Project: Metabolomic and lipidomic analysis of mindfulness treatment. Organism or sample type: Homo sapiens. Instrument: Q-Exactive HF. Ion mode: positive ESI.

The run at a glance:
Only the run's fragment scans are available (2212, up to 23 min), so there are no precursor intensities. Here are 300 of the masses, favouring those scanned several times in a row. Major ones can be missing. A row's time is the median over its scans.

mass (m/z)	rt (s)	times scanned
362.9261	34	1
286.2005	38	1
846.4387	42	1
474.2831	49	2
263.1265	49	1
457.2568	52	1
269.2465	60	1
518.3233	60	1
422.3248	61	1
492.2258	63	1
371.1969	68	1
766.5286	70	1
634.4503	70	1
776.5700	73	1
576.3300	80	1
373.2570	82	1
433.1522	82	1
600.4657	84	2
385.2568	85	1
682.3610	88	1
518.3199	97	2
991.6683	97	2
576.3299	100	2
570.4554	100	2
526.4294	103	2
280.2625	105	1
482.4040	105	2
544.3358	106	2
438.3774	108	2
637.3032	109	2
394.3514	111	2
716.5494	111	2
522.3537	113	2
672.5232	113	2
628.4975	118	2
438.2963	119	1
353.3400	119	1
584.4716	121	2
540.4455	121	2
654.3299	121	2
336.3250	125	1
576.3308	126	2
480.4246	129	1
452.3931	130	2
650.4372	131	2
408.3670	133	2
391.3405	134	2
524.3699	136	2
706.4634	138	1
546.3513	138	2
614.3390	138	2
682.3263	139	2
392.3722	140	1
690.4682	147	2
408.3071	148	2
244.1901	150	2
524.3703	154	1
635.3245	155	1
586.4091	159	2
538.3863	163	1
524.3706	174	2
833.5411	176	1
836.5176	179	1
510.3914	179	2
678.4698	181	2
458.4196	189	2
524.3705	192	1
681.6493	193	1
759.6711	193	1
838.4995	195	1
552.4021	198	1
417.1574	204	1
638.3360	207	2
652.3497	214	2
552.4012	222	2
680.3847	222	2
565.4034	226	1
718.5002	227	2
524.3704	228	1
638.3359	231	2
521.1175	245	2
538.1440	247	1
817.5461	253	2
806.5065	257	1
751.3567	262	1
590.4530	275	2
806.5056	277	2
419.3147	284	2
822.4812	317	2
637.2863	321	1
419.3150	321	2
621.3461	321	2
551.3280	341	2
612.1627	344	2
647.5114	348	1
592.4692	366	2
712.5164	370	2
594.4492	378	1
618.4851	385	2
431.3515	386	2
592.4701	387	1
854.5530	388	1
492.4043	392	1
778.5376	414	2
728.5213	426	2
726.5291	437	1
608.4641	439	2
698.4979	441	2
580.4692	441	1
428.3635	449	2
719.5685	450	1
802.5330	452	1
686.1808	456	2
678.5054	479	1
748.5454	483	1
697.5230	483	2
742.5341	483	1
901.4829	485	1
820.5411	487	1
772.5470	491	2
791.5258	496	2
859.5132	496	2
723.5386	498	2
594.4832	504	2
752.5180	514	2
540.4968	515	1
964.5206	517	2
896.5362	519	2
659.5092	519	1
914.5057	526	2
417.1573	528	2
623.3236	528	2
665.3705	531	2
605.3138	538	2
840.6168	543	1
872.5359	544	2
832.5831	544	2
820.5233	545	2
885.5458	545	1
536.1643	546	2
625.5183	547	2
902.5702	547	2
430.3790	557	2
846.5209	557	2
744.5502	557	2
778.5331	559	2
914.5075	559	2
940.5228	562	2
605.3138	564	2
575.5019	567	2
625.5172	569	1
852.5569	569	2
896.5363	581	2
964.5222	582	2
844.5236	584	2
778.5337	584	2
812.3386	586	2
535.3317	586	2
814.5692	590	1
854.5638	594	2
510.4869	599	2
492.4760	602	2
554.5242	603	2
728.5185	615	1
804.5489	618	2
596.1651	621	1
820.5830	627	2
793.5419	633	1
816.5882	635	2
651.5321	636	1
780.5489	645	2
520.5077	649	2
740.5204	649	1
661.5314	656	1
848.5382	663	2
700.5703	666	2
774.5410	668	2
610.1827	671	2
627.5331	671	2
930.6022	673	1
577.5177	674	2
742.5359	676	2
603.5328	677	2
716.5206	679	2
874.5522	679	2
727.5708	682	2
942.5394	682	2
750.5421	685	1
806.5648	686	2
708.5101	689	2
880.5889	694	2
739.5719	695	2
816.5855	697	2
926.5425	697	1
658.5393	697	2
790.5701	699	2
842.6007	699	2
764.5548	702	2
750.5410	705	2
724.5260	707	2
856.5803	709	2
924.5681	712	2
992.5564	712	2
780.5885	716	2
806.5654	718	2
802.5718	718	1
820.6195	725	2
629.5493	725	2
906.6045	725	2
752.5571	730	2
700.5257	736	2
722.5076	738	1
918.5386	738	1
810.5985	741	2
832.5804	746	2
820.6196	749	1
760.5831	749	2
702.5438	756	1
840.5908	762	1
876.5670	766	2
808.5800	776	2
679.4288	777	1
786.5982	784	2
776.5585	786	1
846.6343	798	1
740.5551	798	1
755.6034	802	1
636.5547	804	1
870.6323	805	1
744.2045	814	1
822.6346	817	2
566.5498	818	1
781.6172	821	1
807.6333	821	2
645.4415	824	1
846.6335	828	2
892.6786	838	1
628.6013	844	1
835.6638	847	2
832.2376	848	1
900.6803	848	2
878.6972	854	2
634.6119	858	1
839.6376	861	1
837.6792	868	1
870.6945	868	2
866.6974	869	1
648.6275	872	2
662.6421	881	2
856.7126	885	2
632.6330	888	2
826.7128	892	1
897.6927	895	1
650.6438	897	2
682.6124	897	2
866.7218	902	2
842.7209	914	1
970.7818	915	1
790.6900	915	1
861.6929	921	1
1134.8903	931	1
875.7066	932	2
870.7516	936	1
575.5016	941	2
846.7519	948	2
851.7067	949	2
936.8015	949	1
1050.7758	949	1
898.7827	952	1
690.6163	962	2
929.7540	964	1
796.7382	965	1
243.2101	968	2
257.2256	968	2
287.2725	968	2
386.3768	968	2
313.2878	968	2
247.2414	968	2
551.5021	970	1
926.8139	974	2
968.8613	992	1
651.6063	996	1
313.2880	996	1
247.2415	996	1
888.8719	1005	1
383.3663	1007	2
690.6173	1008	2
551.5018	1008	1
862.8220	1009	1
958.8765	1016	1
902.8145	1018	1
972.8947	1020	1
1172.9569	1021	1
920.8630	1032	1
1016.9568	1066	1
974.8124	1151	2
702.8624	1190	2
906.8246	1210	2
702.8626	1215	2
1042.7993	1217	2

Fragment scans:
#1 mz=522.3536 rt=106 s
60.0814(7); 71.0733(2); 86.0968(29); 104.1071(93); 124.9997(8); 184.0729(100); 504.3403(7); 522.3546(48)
lysophosphatidylcholine; LPC 18:1; C26H52NO7P; [M+H]+. The chain is known only by its carbons and double bonds.
Annotated peaks:
  522.3546: precursor
  184.0729: C5H15NO4P+
  124.9997: C2H6O4P+
  104.1071: C5H14NO+
  86.0968: C5H12N+
  60.0814: C3H10N+

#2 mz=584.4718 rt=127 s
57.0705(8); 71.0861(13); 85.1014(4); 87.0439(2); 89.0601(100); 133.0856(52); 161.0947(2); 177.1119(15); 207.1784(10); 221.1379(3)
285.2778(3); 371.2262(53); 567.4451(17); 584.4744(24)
Likely CCCCCCCCCCCCCCOCCOCCOCCOCCOCCOCCOCCOCCO or a close isomer (C30H62O9, [M+NH4]+).
Annotated peaks:
  584.4744: precursor
  567.4451: C30H63O9+ (NH3 lost)
  371.2262: C16H35O9+
  177.1119: C8H17O4+
  133.0856: C6H13O3+
  89.0601: C4H9O2+
  85.1014: C6H13+
  71.0861: C5H11+
  57.0705: C4H9+

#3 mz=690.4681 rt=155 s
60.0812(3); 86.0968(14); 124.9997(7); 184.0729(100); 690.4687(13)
Tentatively the lipid PC 28:2;O (C36H68NO9P, [M+H]+). This scan alone may not settle the call.
Annotated peaks:
  690.4687: precursor
  184.0729: C5H15NO4P+
  124.9997: C2H6O4P+
  86.0968: C5H12N+

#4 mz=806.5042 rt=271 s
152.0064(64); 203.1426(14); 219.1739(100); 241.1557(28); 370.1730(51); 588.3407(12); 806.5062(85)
[M+Na]+ of C48H69N3O6; best candidate, uncertain: Irganox 3114, CC(C)(C)c1cc(Cn2c(=O)n(Cc3cc(C(C)(C)C)c(O)c(C(C)(C)C)c3)c(=O)n(Cc3cc(C(C)(C)C)c(O)c(C(C)(C)C)c3)c2=O)cc(C(C)(C)C)c1O. Likely class: Benzene and substituted derivatives.
Annotated peaks:
  806.5062: precursor
  588.3407: C33H47N3NaO5+
  370.1730: C18H25N3NaO4+
  219.1739: C15H23O+
  203.1426: C14H19O+
  152.0064: C3H3N3NaO3+
Ranked candidates for C48H69N3O6 [M+Na]+:
  Irganox 3114, CC(C)(C)c1cc(Cn2c(=O)n(Cc3cc(C(C)(C)C)c(O)c(C(C)(C)C)c3)c(=O)n(Cc3cc(C(C)(C)C)c(O)c(C(C)(C)C)c3)c2=O)cc(C(C)(C)C)c1O 0.69
  not listed 0.31

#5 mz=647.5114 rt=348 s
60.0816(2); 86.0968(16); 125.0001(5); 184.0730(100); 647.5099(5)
SM 30:1;O2, C35H71N2O6P, [M+H]+; sphingomyelin by its class-specific fragments.
Annotated peaks:
  647.5099: precursor
  184.0730: C5H15NO4P+
  125.0001: C2H6O4P+
  86.0968: C5H12N+

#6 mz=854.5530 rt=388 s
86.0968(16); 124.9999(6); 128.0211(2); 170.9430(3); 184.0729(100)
Tentatively the lipid PC 38:6;O3 (C46H80NO11P, [M+H]+).
Annotated peaks:
  184.0729: C5H15NO4P+
  124.9999: C2H6O4P+
  86.0968: C5H12N+

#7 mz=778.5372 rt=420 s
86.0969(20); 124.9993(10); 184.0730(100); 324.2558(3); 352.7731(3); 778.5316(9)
PC 36:6, C44H76NO8P, [M+H]+; phosphatidylcholine by its class-specific fragments. Only the total of carbons and double bonds is known.
Annotated peaks:
  778.5316: precursor
  184.0730: C5H15NO4P+
  124.9993: C2H6O4P+
  86.0969: C5H12N+

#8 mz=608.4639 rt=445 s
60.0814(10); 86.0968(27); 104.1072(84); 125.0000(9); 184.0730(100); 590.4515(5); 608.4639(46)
lysophosphatidylcholine; LPC 24:0; C32H66NO7P; [M+H]+.
Annotated peaks:
  608.4639: precursor
  184.0730: C5H15NO4P+
  125.0000: C2H6O4P+
  104.1072: C5H14NO+
  86.0968: C5H12N+
  60.0814: C3H10N+

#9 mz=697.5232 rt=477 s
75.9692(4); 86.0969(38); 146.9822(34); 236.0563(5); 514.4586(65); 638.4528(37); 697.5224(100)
Lipid SM 32:1;O2 (C37H75N2O6P, [M+Na]+); chains and positions are not fixed.
Annotated peaks:
  697.5224: precursor
  638.4528: C34H66NNaO6P+ (C3H9N lost)
  514.4586: C32H61NNaO2+
  146.9822: C2H5NaO4P+
  86.0969: C5H12N+

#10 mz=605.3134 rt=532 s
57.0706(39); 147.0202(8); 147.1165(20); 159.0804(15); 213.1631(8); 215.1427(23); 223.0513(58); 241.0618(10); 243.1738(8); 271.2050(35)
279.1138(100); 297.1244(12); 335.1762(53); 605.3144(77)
[M+H]+, C33H50O6P2, CC(C)(C)c1ccc(OP2OCC3(CO2)COP(Oc2ccc(C(C)(C)C)cc2C(C)(C)C)OC3)c(C(C)(C)C)c1, Bis (2,4-di-tert-butylphenyl) pentaerythritol diphosphite [level 2].
Annotated peaks:
  605.3144: precursor
  271.2050: C19H27O+
  243.1738: C17H23O+
  223.0513: C11H12O3P+
  215.1427: C15H19O+
  213.1631: C16H21+
  159.0804: C11H11O+
  147.1165: C11H15+
  147.0202: C5H8O3P+
  57.0706: C4H9+ (piece *C(C)(C)C)

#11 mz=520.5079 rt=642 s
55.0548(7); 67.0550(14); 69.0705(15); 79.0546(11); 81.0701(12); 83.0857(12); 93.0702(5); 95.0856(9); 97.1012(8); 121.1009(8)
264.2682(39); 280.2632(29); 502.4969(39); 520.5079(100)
Lipid: Cer 18:1;O2/16:0 (C34H67NO3, [M+H-H2O]+).
Annotated peaks:
  520.5079: precursor
  502.4969: C34H64NO+ (H2O lost)
  280.2632: C18H34NO+
  264.2682: C18H34N+
  121.1009: C9H13+
  97.1012: C7H13+
  95.0856: C7H11+
  93.0702: C7H9+
  83.0857: C6H11+
  81.0701: C6H9+
  79.0546: C6H7+
  69.0705: C5H9+
  67.0550: C5H7+
  55.0548: C4H7+

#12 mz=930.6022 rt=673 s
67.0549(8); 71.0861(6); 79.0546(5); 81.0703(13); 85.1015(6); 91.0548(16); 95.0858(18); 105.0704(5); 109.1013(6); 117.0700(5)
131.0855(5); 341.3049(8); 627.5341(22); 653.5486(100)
PI 40:5, C49H85O13P, [M+NH4]+; phosphatidylinositol by its class-specific fragments.
Annotated peaks:
  627.5341: C41H71O4+
  341.3049: C21H41O3+
  131.0855: C10H11+
  117.0700: C9H9+
  109.1013: C8H13+
  105.0704: C8H9+
  95.0858: C7H11+
  91.0548: C7H7+
  85.1015: C6H13+
  81.0703: C6H9+
  79.0546: C6H7+
  71.0861: C5H11+
  67.0549: C5H7+

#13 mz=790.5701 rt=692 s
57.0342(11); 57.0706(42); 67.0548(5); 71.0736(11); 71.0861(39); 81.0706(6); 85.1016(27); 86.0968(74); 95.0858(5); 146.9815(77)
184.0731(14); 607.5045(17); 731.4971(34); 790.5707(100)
Tentatively the lipid PC O-36:4 (C44H82NO7P, [M+Na]+).
Annotated peaks:
  790.5707: precursor
  731.4971: C41H73NaO7P+ (C3H9N lost)
  146.9815: C2H5NaO4P+
  95.0858: C7H11+
  86.0968: C5H12N+
  85.1016: C6H13+
  81.0706: C6H9+
  71.0861: C5H11+
  67.0548: C5H7+
  57.0706: C4H9+
  57.0342: C3H5O+

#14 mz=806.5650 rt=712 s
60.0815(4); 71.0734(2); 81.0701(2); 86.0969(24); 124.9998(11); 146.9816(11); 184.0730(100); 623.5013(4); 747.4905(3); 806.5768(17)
Lipid PC 38:6 (C46H80NO8P, [M+H]+); chains and positions are not fixed.
Annotated peaks:
  806.5768: precursor
  184.0730: C5H15NO4P+
  124.9998: C2H6O4P+
  86.0969: C5H12N+
  60.0815: C3H10N+

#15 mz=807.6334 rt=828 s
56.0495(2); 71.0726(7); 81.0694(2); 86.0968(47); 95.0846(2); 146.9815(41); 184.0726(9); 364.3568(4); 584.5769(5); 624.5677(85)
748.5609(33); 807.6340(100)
Lipid SM 40:2;O2 (C45H89N2O6P, [M+Na]+); chains and positions are not fixed.
Annotated peaks:
  807.6340: precursor
  748.5609: C42H80NNaO6P+ (C3H9N lost)
  624.5677: C40H75NNaO2+
  146.9815: C2H5NaO4P+
  86.0968: C5H12N+

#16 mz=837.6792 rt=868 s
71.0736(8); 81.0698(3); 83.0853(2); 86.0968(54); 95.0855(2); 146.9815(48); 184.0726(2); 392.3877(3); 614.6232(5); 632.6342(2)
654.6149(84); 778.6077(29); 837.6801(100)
Probably SM 42:1;O2, C47H95N2O6P, as [M+Na]+.
Annotated peaks:
  837.6801: precursor
  778.6077: C44H86NNaO6P+ (C3H9N lost)
  654.6149: C42H81NNaO2+
  146.9815: C2H5NaO4P+
  86.0968: C5H12N+

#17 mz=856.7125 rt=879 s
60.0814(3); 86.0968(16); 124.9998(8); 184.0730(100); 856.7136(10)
Lipid: PC O-42:2 (C50H98NO7P, [M+H]+).
Annotated peaks:
  856.7136: precursor
  184.0730: C5H15NO4P+
  124.9998: C2H6O4P+
  86.0968: C5H12N+

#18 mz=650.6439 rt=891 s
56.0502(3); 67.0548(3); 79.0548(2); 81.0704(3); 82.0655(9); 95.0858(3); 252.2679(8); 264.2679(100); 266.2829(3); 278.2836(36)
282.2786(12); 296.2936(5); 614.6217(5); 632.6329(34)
Fragments are those of a ceramide. Mass fits Cer 42:1;O2, C42H83NO3, as [M+H]+. Sum composition; the individual chains are not resolved.
Annotated peaks:
  632.6329: C42H82NO2+ (H2O lost)
  614.6217: C42H80NO+ (2 H2O lost)
  282.2786: C18H36NO+
  278.2836: C19H36N+
  264.2679: C18H34N+
  252.2679: C17H34N+
  82.0655: C5H8N+

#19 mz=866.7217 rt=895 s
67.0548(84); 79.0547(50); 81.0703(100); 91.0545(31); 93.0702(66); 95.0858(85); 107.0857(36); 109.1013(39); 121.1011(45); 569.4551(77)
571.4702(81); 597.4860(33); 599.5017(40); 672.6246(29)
Lipid: TG 52:7 (C55H92O6, [M+NH4]+).
Annotated peaks:
  599.5017: C39H67O4+
  597.4860: C39H65O4+
  571.4702: C37H63O4+
  569.4551: C37H61O4+
  121.1011: C9H13+
  109.1013: C8H13+
  107.0857: C8H11+
  95.0858: C7H11+
  93.0702: C7H9+
  91.0545: C7H7+
  81.0703: C6H9+
  79.0547: C6H7+
  67.0548: C5H7+

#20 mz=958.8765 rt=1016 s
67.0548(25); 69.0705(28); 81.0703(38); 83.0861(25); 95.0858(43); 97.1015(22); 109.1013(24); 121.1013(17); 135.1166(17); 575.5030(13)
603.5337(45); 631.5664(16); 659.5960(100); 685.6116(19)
triacylglycerol; TG 58:3; C61H112O6; [M+NH4]+.
Annotated peaks:
  685.6116: C45H81O4+
  659.5960: C43H79O4+
  631.5664: C41H75O4+
  603.5337: C39H71O4+
  575.5030: C37H67O4+
  135.1166: C10H15+
  121.1013: C9H13+
  109.1013: C8H13+
  97.1015: C7H13+
  95.0858: C7H11+
  83.0861: C6H11+
  81.0703: C6H9+
  69.0705: C5H9+
  67.0548: C5H7+

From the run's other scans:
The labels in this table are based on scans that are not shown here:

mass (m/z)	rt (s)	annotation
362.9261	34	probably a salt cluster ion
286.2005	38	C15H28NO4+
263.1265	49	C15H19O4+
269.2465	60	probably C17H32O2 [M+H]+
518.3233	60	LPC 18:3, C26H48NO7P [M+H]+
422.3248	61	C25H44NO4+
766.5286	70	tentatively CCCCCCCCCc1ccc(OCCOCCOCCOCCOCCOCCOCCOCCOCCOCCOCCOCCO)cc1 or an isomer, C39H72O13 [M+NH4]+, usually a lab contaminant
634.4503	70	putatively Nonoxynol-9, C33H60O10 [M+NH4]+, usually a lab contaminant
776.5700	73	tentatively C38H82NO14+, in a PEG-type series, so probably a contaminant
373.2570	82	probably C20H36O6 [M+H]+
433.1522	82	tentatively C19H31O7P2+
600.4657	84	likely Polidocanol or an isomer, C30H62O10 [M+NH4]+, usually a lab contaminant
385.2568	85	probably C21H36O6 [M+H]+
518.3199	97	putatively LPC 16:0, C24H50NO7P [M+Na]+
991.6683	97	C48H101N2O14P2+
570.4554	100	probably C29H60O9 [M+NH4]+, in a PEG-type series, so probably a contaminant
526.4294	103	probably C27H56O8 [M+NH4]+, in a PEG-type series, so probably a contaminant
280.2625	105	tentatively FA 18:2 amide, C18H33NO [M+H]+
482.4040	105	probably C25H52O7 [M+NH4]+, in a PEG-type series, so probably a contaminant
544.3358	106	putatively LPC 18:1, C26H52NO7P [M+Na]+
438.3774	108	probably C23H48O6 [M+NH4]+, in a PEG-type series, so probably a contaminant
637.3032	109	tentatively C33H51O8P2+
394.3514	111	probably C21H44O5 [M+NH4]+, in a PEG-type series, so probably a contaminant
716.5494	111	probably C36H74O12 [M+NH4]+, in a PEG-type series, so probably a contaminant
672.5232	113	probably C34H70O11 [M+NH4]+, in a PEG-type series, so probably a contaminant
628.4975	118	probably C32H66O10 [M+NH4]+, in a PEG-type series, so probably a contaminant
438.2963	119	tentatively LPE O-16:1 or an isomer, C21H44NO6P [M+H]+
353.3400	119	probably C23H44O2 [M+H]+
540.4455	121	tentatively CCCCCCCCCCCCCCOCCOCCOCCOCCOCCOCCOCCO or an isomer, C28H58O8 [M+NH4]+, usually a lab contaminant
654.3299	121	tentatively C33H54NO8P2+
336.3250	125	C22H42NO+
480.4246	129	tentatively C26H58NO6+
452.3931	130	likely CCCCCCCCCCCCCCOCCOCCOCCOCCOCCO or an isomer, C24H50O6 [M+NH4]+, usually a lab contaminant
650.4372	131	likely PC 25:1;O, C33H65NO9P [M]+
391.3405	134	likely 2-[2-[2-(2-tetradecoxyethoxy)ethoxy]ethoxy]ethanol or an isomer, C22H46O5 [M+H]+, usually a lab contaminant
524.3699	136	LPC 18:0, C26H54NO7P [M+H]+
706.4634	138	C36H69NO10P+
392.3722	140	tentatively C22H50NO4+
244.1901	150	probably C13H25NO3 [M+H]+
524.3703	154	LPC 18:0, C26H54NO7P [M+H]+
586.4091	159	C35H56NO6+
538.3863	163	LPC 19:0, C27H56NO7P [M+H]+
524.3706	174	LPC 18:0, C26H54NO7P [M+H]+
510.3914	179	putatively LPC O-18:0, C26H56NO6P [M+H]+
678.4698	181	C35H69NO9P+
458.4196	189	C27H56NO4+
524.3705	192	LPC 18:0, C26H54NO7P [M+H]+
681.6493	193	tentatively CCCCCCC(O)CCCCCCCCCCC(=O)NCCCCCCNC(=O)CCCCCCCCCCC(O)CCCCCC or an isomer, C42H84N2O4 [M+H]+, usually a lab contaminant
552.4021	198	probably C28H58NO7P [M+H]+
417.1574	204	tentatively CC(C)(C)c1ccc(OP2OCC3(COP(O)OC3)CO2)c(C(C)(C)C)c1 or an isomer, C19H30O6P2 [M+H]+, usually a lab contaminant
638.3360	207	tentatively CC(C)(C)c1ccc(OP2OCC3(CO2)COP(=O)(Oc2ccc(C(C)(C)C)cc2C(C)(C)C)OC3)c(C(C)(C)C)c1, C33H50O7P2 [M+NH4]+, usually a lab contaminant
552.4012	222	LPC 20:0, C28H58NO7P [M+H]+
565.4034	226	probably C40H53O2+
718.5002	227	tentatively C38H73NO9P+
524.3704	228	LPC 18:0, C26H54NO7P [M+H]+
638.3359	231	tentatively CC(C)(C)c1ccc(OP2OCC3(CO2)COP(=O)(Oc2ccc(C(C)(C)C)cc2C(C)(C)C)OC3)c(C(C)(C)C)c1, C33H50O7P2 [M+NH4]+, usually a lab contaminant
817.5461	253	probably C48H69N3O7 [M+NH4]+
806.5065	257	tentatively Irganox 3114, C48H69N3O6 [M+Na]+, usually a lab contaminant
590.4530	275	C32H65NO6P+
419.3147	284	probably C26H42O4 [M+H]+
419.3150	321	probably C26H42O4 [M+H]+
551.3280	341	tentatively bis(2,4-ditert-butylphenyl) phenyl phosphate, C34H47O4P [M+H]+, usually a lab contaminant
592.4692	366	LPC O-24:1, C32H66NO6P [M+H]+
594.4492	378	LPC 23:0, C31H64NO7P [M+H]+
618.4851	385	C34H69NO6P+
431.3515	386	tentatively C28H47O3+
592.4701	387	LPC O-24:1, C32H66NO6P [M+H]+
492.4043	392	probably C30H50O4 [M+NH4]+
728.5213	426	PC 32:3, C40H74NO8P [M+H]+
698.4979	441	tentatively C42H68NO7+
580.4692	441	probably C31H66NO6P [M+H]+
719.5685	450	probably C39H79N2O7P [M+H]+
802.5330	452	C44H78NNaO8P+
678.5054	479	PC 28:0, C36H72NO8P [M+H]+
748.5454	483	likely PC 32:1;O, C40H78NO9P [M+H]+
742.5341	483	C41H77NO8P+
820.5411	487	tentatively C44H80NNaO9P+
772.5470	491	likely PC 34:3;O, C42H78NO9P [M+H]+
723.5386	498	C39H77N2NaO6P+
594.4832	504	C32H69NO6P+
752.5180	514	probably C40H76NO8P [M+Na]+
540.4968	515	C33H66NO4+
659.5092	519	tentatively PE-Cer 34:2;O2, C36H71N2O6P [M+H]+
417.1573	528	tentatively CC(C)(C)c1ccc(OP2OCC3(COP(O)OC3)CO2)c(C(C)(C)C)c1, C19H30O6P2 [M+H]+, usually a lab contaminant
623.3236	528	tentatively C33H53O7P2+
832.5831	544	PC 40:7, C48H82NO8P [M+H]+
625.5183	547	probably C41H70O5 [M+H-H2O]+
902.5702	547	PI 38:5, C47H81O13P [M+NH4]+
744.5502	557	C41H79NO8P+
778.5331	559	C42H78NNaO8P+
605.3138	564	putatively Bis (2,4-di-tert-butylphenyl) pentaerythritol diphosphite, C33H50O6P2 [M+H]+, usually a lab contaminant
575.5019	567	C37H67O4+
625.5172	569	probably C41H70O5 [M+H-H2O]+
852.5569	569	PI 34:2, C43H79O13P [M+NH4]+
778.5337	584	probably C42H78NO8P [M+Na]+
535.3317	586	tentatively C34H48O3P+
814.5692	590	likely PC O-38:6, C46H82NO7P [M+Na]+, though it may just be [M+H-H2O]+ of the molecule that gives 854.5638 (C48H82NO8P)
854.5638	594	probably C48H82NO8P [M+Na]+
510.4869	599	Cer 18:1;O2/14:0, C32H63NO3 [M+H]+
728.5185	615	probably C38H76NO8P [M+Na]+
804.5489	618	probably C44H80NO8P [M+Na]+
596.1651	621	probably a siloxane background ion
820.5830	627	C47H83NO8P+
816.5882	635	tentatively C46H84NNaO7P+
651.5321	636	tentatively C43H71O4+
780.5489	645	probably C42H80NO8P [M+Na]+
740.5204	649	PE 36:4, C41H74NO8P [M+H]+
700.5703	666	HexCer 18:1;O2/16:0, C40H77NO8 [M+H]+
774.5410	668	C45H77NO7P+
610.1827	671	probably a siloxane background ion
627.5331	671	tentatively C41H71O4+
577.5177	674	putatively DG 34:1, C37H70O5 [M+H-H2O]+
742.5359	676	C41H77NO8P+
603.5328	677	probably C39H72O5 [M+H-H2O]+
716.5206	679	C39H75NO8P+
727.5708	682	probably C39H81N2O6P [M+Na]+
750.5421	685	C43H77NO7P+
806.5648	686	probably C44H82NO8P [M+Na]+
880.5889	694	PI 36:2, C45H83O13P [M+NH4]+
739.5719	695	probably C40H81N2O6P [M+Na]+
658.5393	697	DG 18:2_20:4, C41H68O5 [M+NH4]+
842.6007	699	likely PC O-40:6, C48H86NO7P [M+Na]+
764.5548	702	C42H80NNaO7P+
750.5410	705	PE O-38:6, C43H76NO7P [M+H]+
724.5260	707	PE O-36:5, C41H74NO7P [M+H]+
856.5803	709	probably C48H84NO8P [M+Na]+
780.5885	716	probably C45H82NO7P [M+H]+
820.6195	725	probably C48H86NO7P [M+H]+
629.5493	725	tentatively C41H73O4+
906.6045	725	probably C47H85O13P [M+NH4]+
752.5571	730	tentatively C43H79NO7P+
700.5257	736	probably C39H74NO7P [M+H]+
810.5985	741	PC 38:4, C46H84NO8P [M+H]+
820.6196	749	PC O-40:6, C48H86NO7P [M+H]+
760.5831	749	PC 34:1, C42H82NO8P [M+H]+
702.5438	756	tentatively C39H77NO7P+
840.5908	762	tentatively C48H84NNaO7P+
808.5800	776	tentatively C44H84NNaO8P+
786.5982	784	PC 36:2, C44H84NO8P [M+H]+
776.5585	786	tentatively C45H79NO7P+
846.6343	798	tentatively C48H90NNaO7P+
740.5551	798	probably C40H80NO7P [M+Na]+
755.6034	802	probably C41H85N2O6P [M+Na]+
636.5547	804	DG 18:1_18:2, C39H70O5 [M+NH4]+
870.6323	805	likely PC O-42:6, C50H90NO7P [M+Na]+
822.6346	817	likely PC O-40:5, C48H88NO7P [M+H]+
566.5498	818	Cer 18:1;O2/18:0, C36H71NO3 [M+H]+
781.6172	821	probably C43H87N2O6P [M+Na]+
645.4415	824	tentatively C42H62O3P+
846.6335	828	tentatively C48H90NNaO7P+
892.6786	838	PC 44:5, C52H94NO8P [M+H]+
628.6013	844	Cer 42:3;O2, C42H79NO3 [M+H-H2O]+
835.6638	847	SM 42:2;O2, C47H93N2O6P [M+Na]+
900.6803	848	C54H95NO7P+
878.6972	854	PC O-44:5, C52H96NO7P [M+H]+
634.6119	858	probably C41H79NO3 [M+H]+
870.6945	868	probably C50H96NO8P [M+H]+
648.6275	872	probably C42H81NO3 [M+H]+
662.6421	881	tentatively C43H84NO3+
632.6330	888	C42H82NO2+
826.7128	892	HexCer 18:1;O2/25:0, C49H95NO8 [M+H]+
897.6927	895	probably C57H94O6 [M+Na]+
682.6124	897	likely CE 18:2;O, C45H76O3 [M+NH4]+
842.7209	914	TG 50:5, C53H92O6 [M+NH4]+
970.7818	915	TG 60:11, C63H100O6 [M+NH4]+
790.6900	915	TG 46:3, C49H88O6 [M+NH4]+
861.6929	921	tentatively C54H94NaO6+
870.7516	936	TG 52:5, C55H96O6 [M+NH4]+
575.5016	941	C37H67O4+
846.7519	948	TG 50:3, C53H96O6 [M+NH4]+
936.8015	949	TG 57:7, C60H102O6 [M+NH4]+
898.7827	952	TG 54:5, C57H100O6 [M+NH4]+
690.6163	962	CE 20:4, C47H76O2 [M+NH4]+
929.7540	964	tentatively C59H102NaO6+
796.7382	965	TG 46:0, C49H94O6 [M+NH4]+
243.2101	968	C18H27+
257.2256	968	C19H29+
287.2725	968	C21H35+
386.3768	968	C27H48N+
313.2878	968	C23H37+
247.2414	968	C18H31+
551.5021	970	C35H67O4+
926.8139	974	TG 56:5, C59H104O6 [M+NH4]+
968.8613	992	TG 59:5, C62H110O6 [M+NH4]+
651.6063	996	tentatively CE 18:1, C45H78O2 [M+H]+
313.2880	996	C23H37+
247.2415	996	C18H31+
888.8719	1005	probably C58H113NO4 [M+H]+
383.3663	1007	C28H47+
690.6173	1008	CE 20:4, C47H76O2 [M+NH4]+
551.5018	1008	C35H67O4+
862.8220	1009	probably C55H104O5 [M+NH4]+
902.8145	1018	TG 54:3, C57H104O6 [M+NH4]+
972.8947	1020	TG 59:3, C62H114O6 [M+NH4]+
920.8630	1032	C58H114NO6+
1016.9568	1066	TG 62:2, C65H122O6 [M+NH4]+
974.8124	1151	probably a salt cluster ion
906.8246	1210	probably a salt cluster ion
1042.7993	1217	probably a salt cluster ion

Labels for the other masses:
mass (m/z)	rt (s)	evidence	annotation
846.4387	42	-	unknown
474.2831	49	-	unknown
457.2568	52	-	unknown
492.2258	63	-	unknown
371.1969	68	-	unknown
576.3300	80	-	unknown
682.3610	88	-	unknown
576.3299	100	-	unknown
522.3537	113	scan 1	LPC 18:1, C26H52NO7P [M+H]+
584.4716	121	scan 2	likely CCCCCCCCCCCCCCOCCOCCOCCOCCOCCOCCOCCOCCO or an isomer, C30H62O9 [M+NH4]+, usually a lab contaminant
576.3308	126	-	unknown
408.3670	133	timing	probably [M+NH4]+ of the molecule that gives 391.3405 (C22H46O5), usually a lab contaminant
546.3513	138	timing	probably [M+Na]+ of the molecule that gives 524.3699 (LPC 18:0)
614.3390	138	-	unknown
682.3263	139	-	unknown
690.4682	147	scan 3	tentatively PC 28:2;O, C36H68NO9P [M+H]+
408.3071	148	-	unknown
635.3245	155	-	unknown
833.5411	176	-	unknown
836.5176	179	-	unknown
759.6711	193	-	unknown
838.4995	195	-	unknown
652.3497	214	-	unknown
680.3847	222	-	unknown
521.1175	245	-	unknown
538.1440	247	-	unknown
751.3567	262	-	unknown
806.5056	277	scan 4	tentatively Irganox 3114, C48H69N3O6 [M+Na]+, usually a lab contaminant
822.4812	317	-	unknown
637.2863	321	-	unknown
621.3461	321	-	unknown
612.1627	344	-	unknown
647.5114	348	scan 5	SM 30:1;O2, C35H71N2O6P [M+H]+
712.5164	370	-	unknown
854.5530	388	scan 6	tentatively PC 38:6;O3, C46H80NO11P [M+H]+
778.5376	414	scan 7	PC 36:6, C44H76NO8P [M+H]+
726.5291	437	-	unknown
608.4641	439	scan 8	LPC 24:0, C32H66NO7P [M+H]+
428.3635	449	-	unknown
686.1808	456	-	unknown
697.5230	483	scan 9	SM 32:1;O2, C37H75N2O6P [M+Na]+
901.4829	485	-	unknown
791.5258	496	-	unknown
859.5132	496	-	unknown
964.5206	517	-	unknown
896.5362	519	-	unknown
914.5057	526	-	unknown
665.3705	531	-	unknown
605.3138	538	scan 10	putatively Bis (2,4-di-tert-butylphenyl) pentaerythritol diphosphite, C33H50O6P2 [M+H]+, usually a lab contaminant
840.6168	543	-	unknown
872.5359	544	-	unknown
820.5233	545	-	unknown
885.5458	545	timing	probably [M+H]+ of the molecule that gives 902.5702 (PI 38:5)
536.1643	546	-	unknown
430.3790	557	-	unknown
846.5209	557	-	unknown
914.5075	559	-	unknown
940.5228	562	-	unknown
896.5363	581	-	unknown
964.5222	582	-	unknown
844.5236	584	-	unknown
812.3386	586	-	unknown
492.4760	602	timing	probably [M+H-H2O]+ of the molecule that gives 510.4869 (Cer 18:1;O2/14:0)
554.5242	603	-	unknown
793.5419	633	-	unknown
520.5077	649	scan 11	Cer 18:1;O2/16:0, C34H67NO3 [M+H-H2O]+
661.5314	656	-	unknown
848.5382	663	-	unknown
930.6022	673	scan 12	PI 40:5, C49H85O13P [M+NH4]+
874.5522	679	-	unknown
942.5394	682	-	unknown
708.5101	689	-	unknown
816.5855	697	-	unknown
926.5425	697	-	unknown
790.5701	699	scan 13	tentatively PC O-36:4, C44H82NO7P [M+Na]+
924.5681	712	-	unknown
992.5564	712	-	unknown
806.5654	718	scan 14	PC 38:6, C46H80NO8P [M+H]+
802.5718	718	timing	probably [M+Na]+ of the molecule that gives 780.5885 (C45H82NO7P)
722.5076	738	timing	probably [M+Na]+ of the molecule that gives 700.5257 (C39H74NO7P)
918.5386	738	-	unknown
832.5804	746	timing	probably [M+Na]+ of the molecule that gives 810.5985 (PC 38:4)
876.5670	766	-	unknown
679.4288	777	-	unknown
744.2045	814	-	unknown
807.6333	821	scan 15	SM 40:2;O2, C45H89N2O6P [M+Na]+
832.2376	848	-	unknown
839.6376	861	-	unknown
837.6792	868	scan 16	likely SM 42:1;O2, C47H95N2O6P [M+Na]+
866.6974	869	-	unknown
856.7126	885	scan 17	PC O-42:2, C50H98NO7P [M+H]+
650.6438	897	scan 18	Cer 42:1;O2, C42H83NO3 [M+H]+
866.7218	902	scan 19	TG 52:7, C55H92O6 [M+NH4]+
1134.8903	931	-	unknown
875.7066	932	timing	probably [M+Na]+ of the molecule that gives 870.7516 (TG 52:5)
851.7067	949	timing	probably [M+Na]+ of the molecule that gives 846.7519 (TG 50:3)
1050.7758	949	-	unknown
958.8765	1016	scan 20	TG 58:3, C61H112O6 [M+NH4]+
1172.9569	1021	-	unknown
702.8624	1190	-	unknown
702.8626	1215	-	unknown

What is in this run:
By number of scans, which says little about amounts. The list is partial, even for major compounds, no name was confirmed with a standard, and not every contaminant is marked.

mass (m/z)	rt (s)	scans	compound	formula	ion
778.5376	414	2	PC 36:6	C44H76NO8P	[M+H]+
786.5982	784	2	PC 36:2	C44H84NO8P	[M+H]+
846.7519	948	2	TG 50:3	C53H96O6	[M+NH4]+
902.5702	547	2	PI 38:5	C47H81O13P	[M+NH4]+
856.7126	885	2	PC O-42:2	C50H98NO7P	[M+H]+
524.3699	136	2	LPC 18:0	C26H54NO7P	[M+H]+
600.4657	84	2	likely Polidocanol or an isomer, usually a lab contaminant	C30H62O10	[M+NH4]+
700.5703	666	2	HexCer 18:1;O2/16:0	C40H77NO8	[M+H]+
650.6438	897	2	Cer 42:1;O2	C42H83NO3	[M+H]+
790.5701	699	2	tentatively PC O-36:4	C44H82NO7P	[M+Na]+
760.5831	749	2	PC 34:1	C42H82NO8P	[M+H]+
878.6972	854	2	PC O-44:5	C52H96NO7P	[M+H]+
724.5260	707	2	PE O-36:5	C41H74NO7P	[M+H]+
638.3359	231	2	tentatively CC(C)(C)c1ccc(OP2OCC3(CO2)COP(=O)(Oc2ccc(C(C)(C)C)cc2C(C)(C)C)OC3)c(C(C)(C)C)c1, usually a lab contaminant	C33H50O7P2	[M+NH4]+
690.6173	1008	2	CE 20:4	C47H76O2	[M+NH4]+
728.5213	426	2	PC 32:3	C40H74NO8P	[M+H]+
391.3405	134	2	likely 2-[2-[2-(2-tetradecoxyethoxy)ethoxy]ethoxy]ethanol or an isomer, usually a lab contaminant	C22H46O5	[M+H]+
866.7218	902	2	TG 52:7	C55H92O6	[M+NH4]+
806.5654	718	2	PC 38:6	C46H80NO8P	[M+H]+
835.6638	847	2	SM 42:2;O2	C47H93N2O6P	[M+Na]+
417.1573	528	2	tentatively CC(C)(C)c1ccc(OP2OCC3(COP(O)OC3)CO2)c(C(C)(C)C)c1, usually a lab contaminant	C19H30O6P2	[M+H]+
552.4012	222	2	LPC 20:0	C28H58NO7P	[M+H]+
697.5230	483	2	SM 32:1;O2	C37H75N2O6P	[M+Na]+
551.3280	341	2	tentatively bis(2,4-ditert-butylphenyl) phenyl phosphate, usually a lab contaminant	C34H47O4P	[M+H]+
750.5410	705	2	PE O-38:6	C43H76NO7P	[M+H]+
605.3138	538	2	putatively Bis (2,4-di-tert-butylphenyl) pentaerythritol diphosphite, usually a lab contaminant	C33H50O6P2	[M+H]+
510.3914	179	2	putatively LPC O-18:0	C26H56NO6P	[M+H]+
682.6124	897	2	likely CE 18:2;O	C45H76O3	[M+NH4]+
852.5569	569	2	PI 34:2	C43H79O13P	[M+NH4]+
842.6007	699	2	likely PC O-40:6	C48H86NO7P	[M+Na]+
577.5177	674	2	putatively DG 34:1	C37H70O5	[M+H-H2O]+
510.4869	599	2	Cer 18:1;O2/14:0	C32H63NO3	[M+H]+
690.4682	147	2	tentatively PC 28:2;O	C36H68NO9P	[M+H]+
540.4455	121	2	tentatively CCCCCCCCCCCCCCOCCOCCOCCOCCOCCOCCOCCO or an isomer, usually a lab contaminant	C28H58O8	[M+NH4]+
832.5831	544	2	PC 40:7	C48H82NO8P	[M+H]+
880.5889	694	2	PI 36:2	C45H83O13P	[M+NH4]+
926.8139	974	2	TG 56:5	C59H104O6	[M+NH4]+
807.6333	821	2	SM 40:2;O2	C45H89N2O6P	[M+Na]+
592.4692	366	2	LPC O-24:1	C32H66NO6P	[M+H]+
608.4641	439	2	LPC 24:0	C32H66NO7P	[M+H]+
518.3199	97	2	putatively LPC 16:0	C24H50NO7P	[M+Na]+
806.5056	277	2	tentatively Irganox 3114, usually a lab contaminant	C48H69N3O6	[M+Na]+
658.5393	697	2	DG 18:2_20:4	C41H68O5	[M+NH4]+
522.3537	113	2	LPC 18:1	C26H52NO7P	[M+H]+
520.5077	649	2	Cer 18:1;O2/16:0	C34H67NO3	[M+H-H2O]+
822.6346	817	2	likely PC O-40:5	C48H88NO7P	[M+H]+
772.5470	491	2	likely PC 34:3;O	C42H78NO9P	[M+H]+
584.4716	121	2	likely CCCCCCCCCCCCCCOCCOCCOCCOCCOCCOCCOCCOCCO or an isomer, usually a lab contaminant	C30H62O9	[M+NH4]+
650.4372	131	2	likely PC 25:1;O	C33H65NO9P	[M]+
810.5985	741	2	PC 38:4	C46H84NO8P	[M+H]+
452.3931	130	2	likely CCCCCCCCCCCCCCOCCOCCOCCOCCOCCO or an isomer, usually a lab contaminant	C24H50O6	[M+NH4]+
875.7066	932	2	TG 52:5	C55H96O6	probably [M+Na]+
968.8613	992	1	TG 59:5	C62H110O6	[M+NH4]+
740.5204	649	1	PE 36:4	C41H74NO8P	[M+H]+
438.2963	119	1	tentatively LPE O-16:1 or an isomer	C21H44NO6P	[M+H]+
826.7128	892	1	HexCer 18:1;O2/25:0	C49H95NO8	[M+H]+
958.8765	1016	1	TG 58:3	C61H112O6	[M+NH4]+
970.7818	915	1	TG 60:11	C63H100O6	[M+NH4]+
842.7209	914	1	TG 50:5	C53H92O6	[M+NH4]+
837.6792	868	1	likely SM 42:1;O2	C47H95N2O6P	[M+Na]+
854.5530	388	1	tentatively PC 38:6;O3	C46H80NO11P	[M+H]+
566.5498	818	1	Cer 18:1;O2/18:0	C36H71NO3	[M+H]+
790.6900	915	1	TG 46:3	C49H88O6	[M+NH4]+
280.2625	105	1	tentatively FA 18:2 amide	C18H33NO	[M+H]+
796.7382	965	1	TG 46:0	C49H94O6	[M+NH4]+
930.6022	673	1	PI 40:5	C49H85O13P	[M+NH4]+
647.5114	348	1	SM 30:1;O2	C35H71N2O6P	[M+H]+
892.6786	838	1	PC 44:5	C52H94NO8P	[M+H]+
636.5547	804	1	DG 18:1_18:2	C39H70O5	[M+NH4]+
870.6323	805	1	likely PC O-42:6	C50H90NO7P	[M+Na]+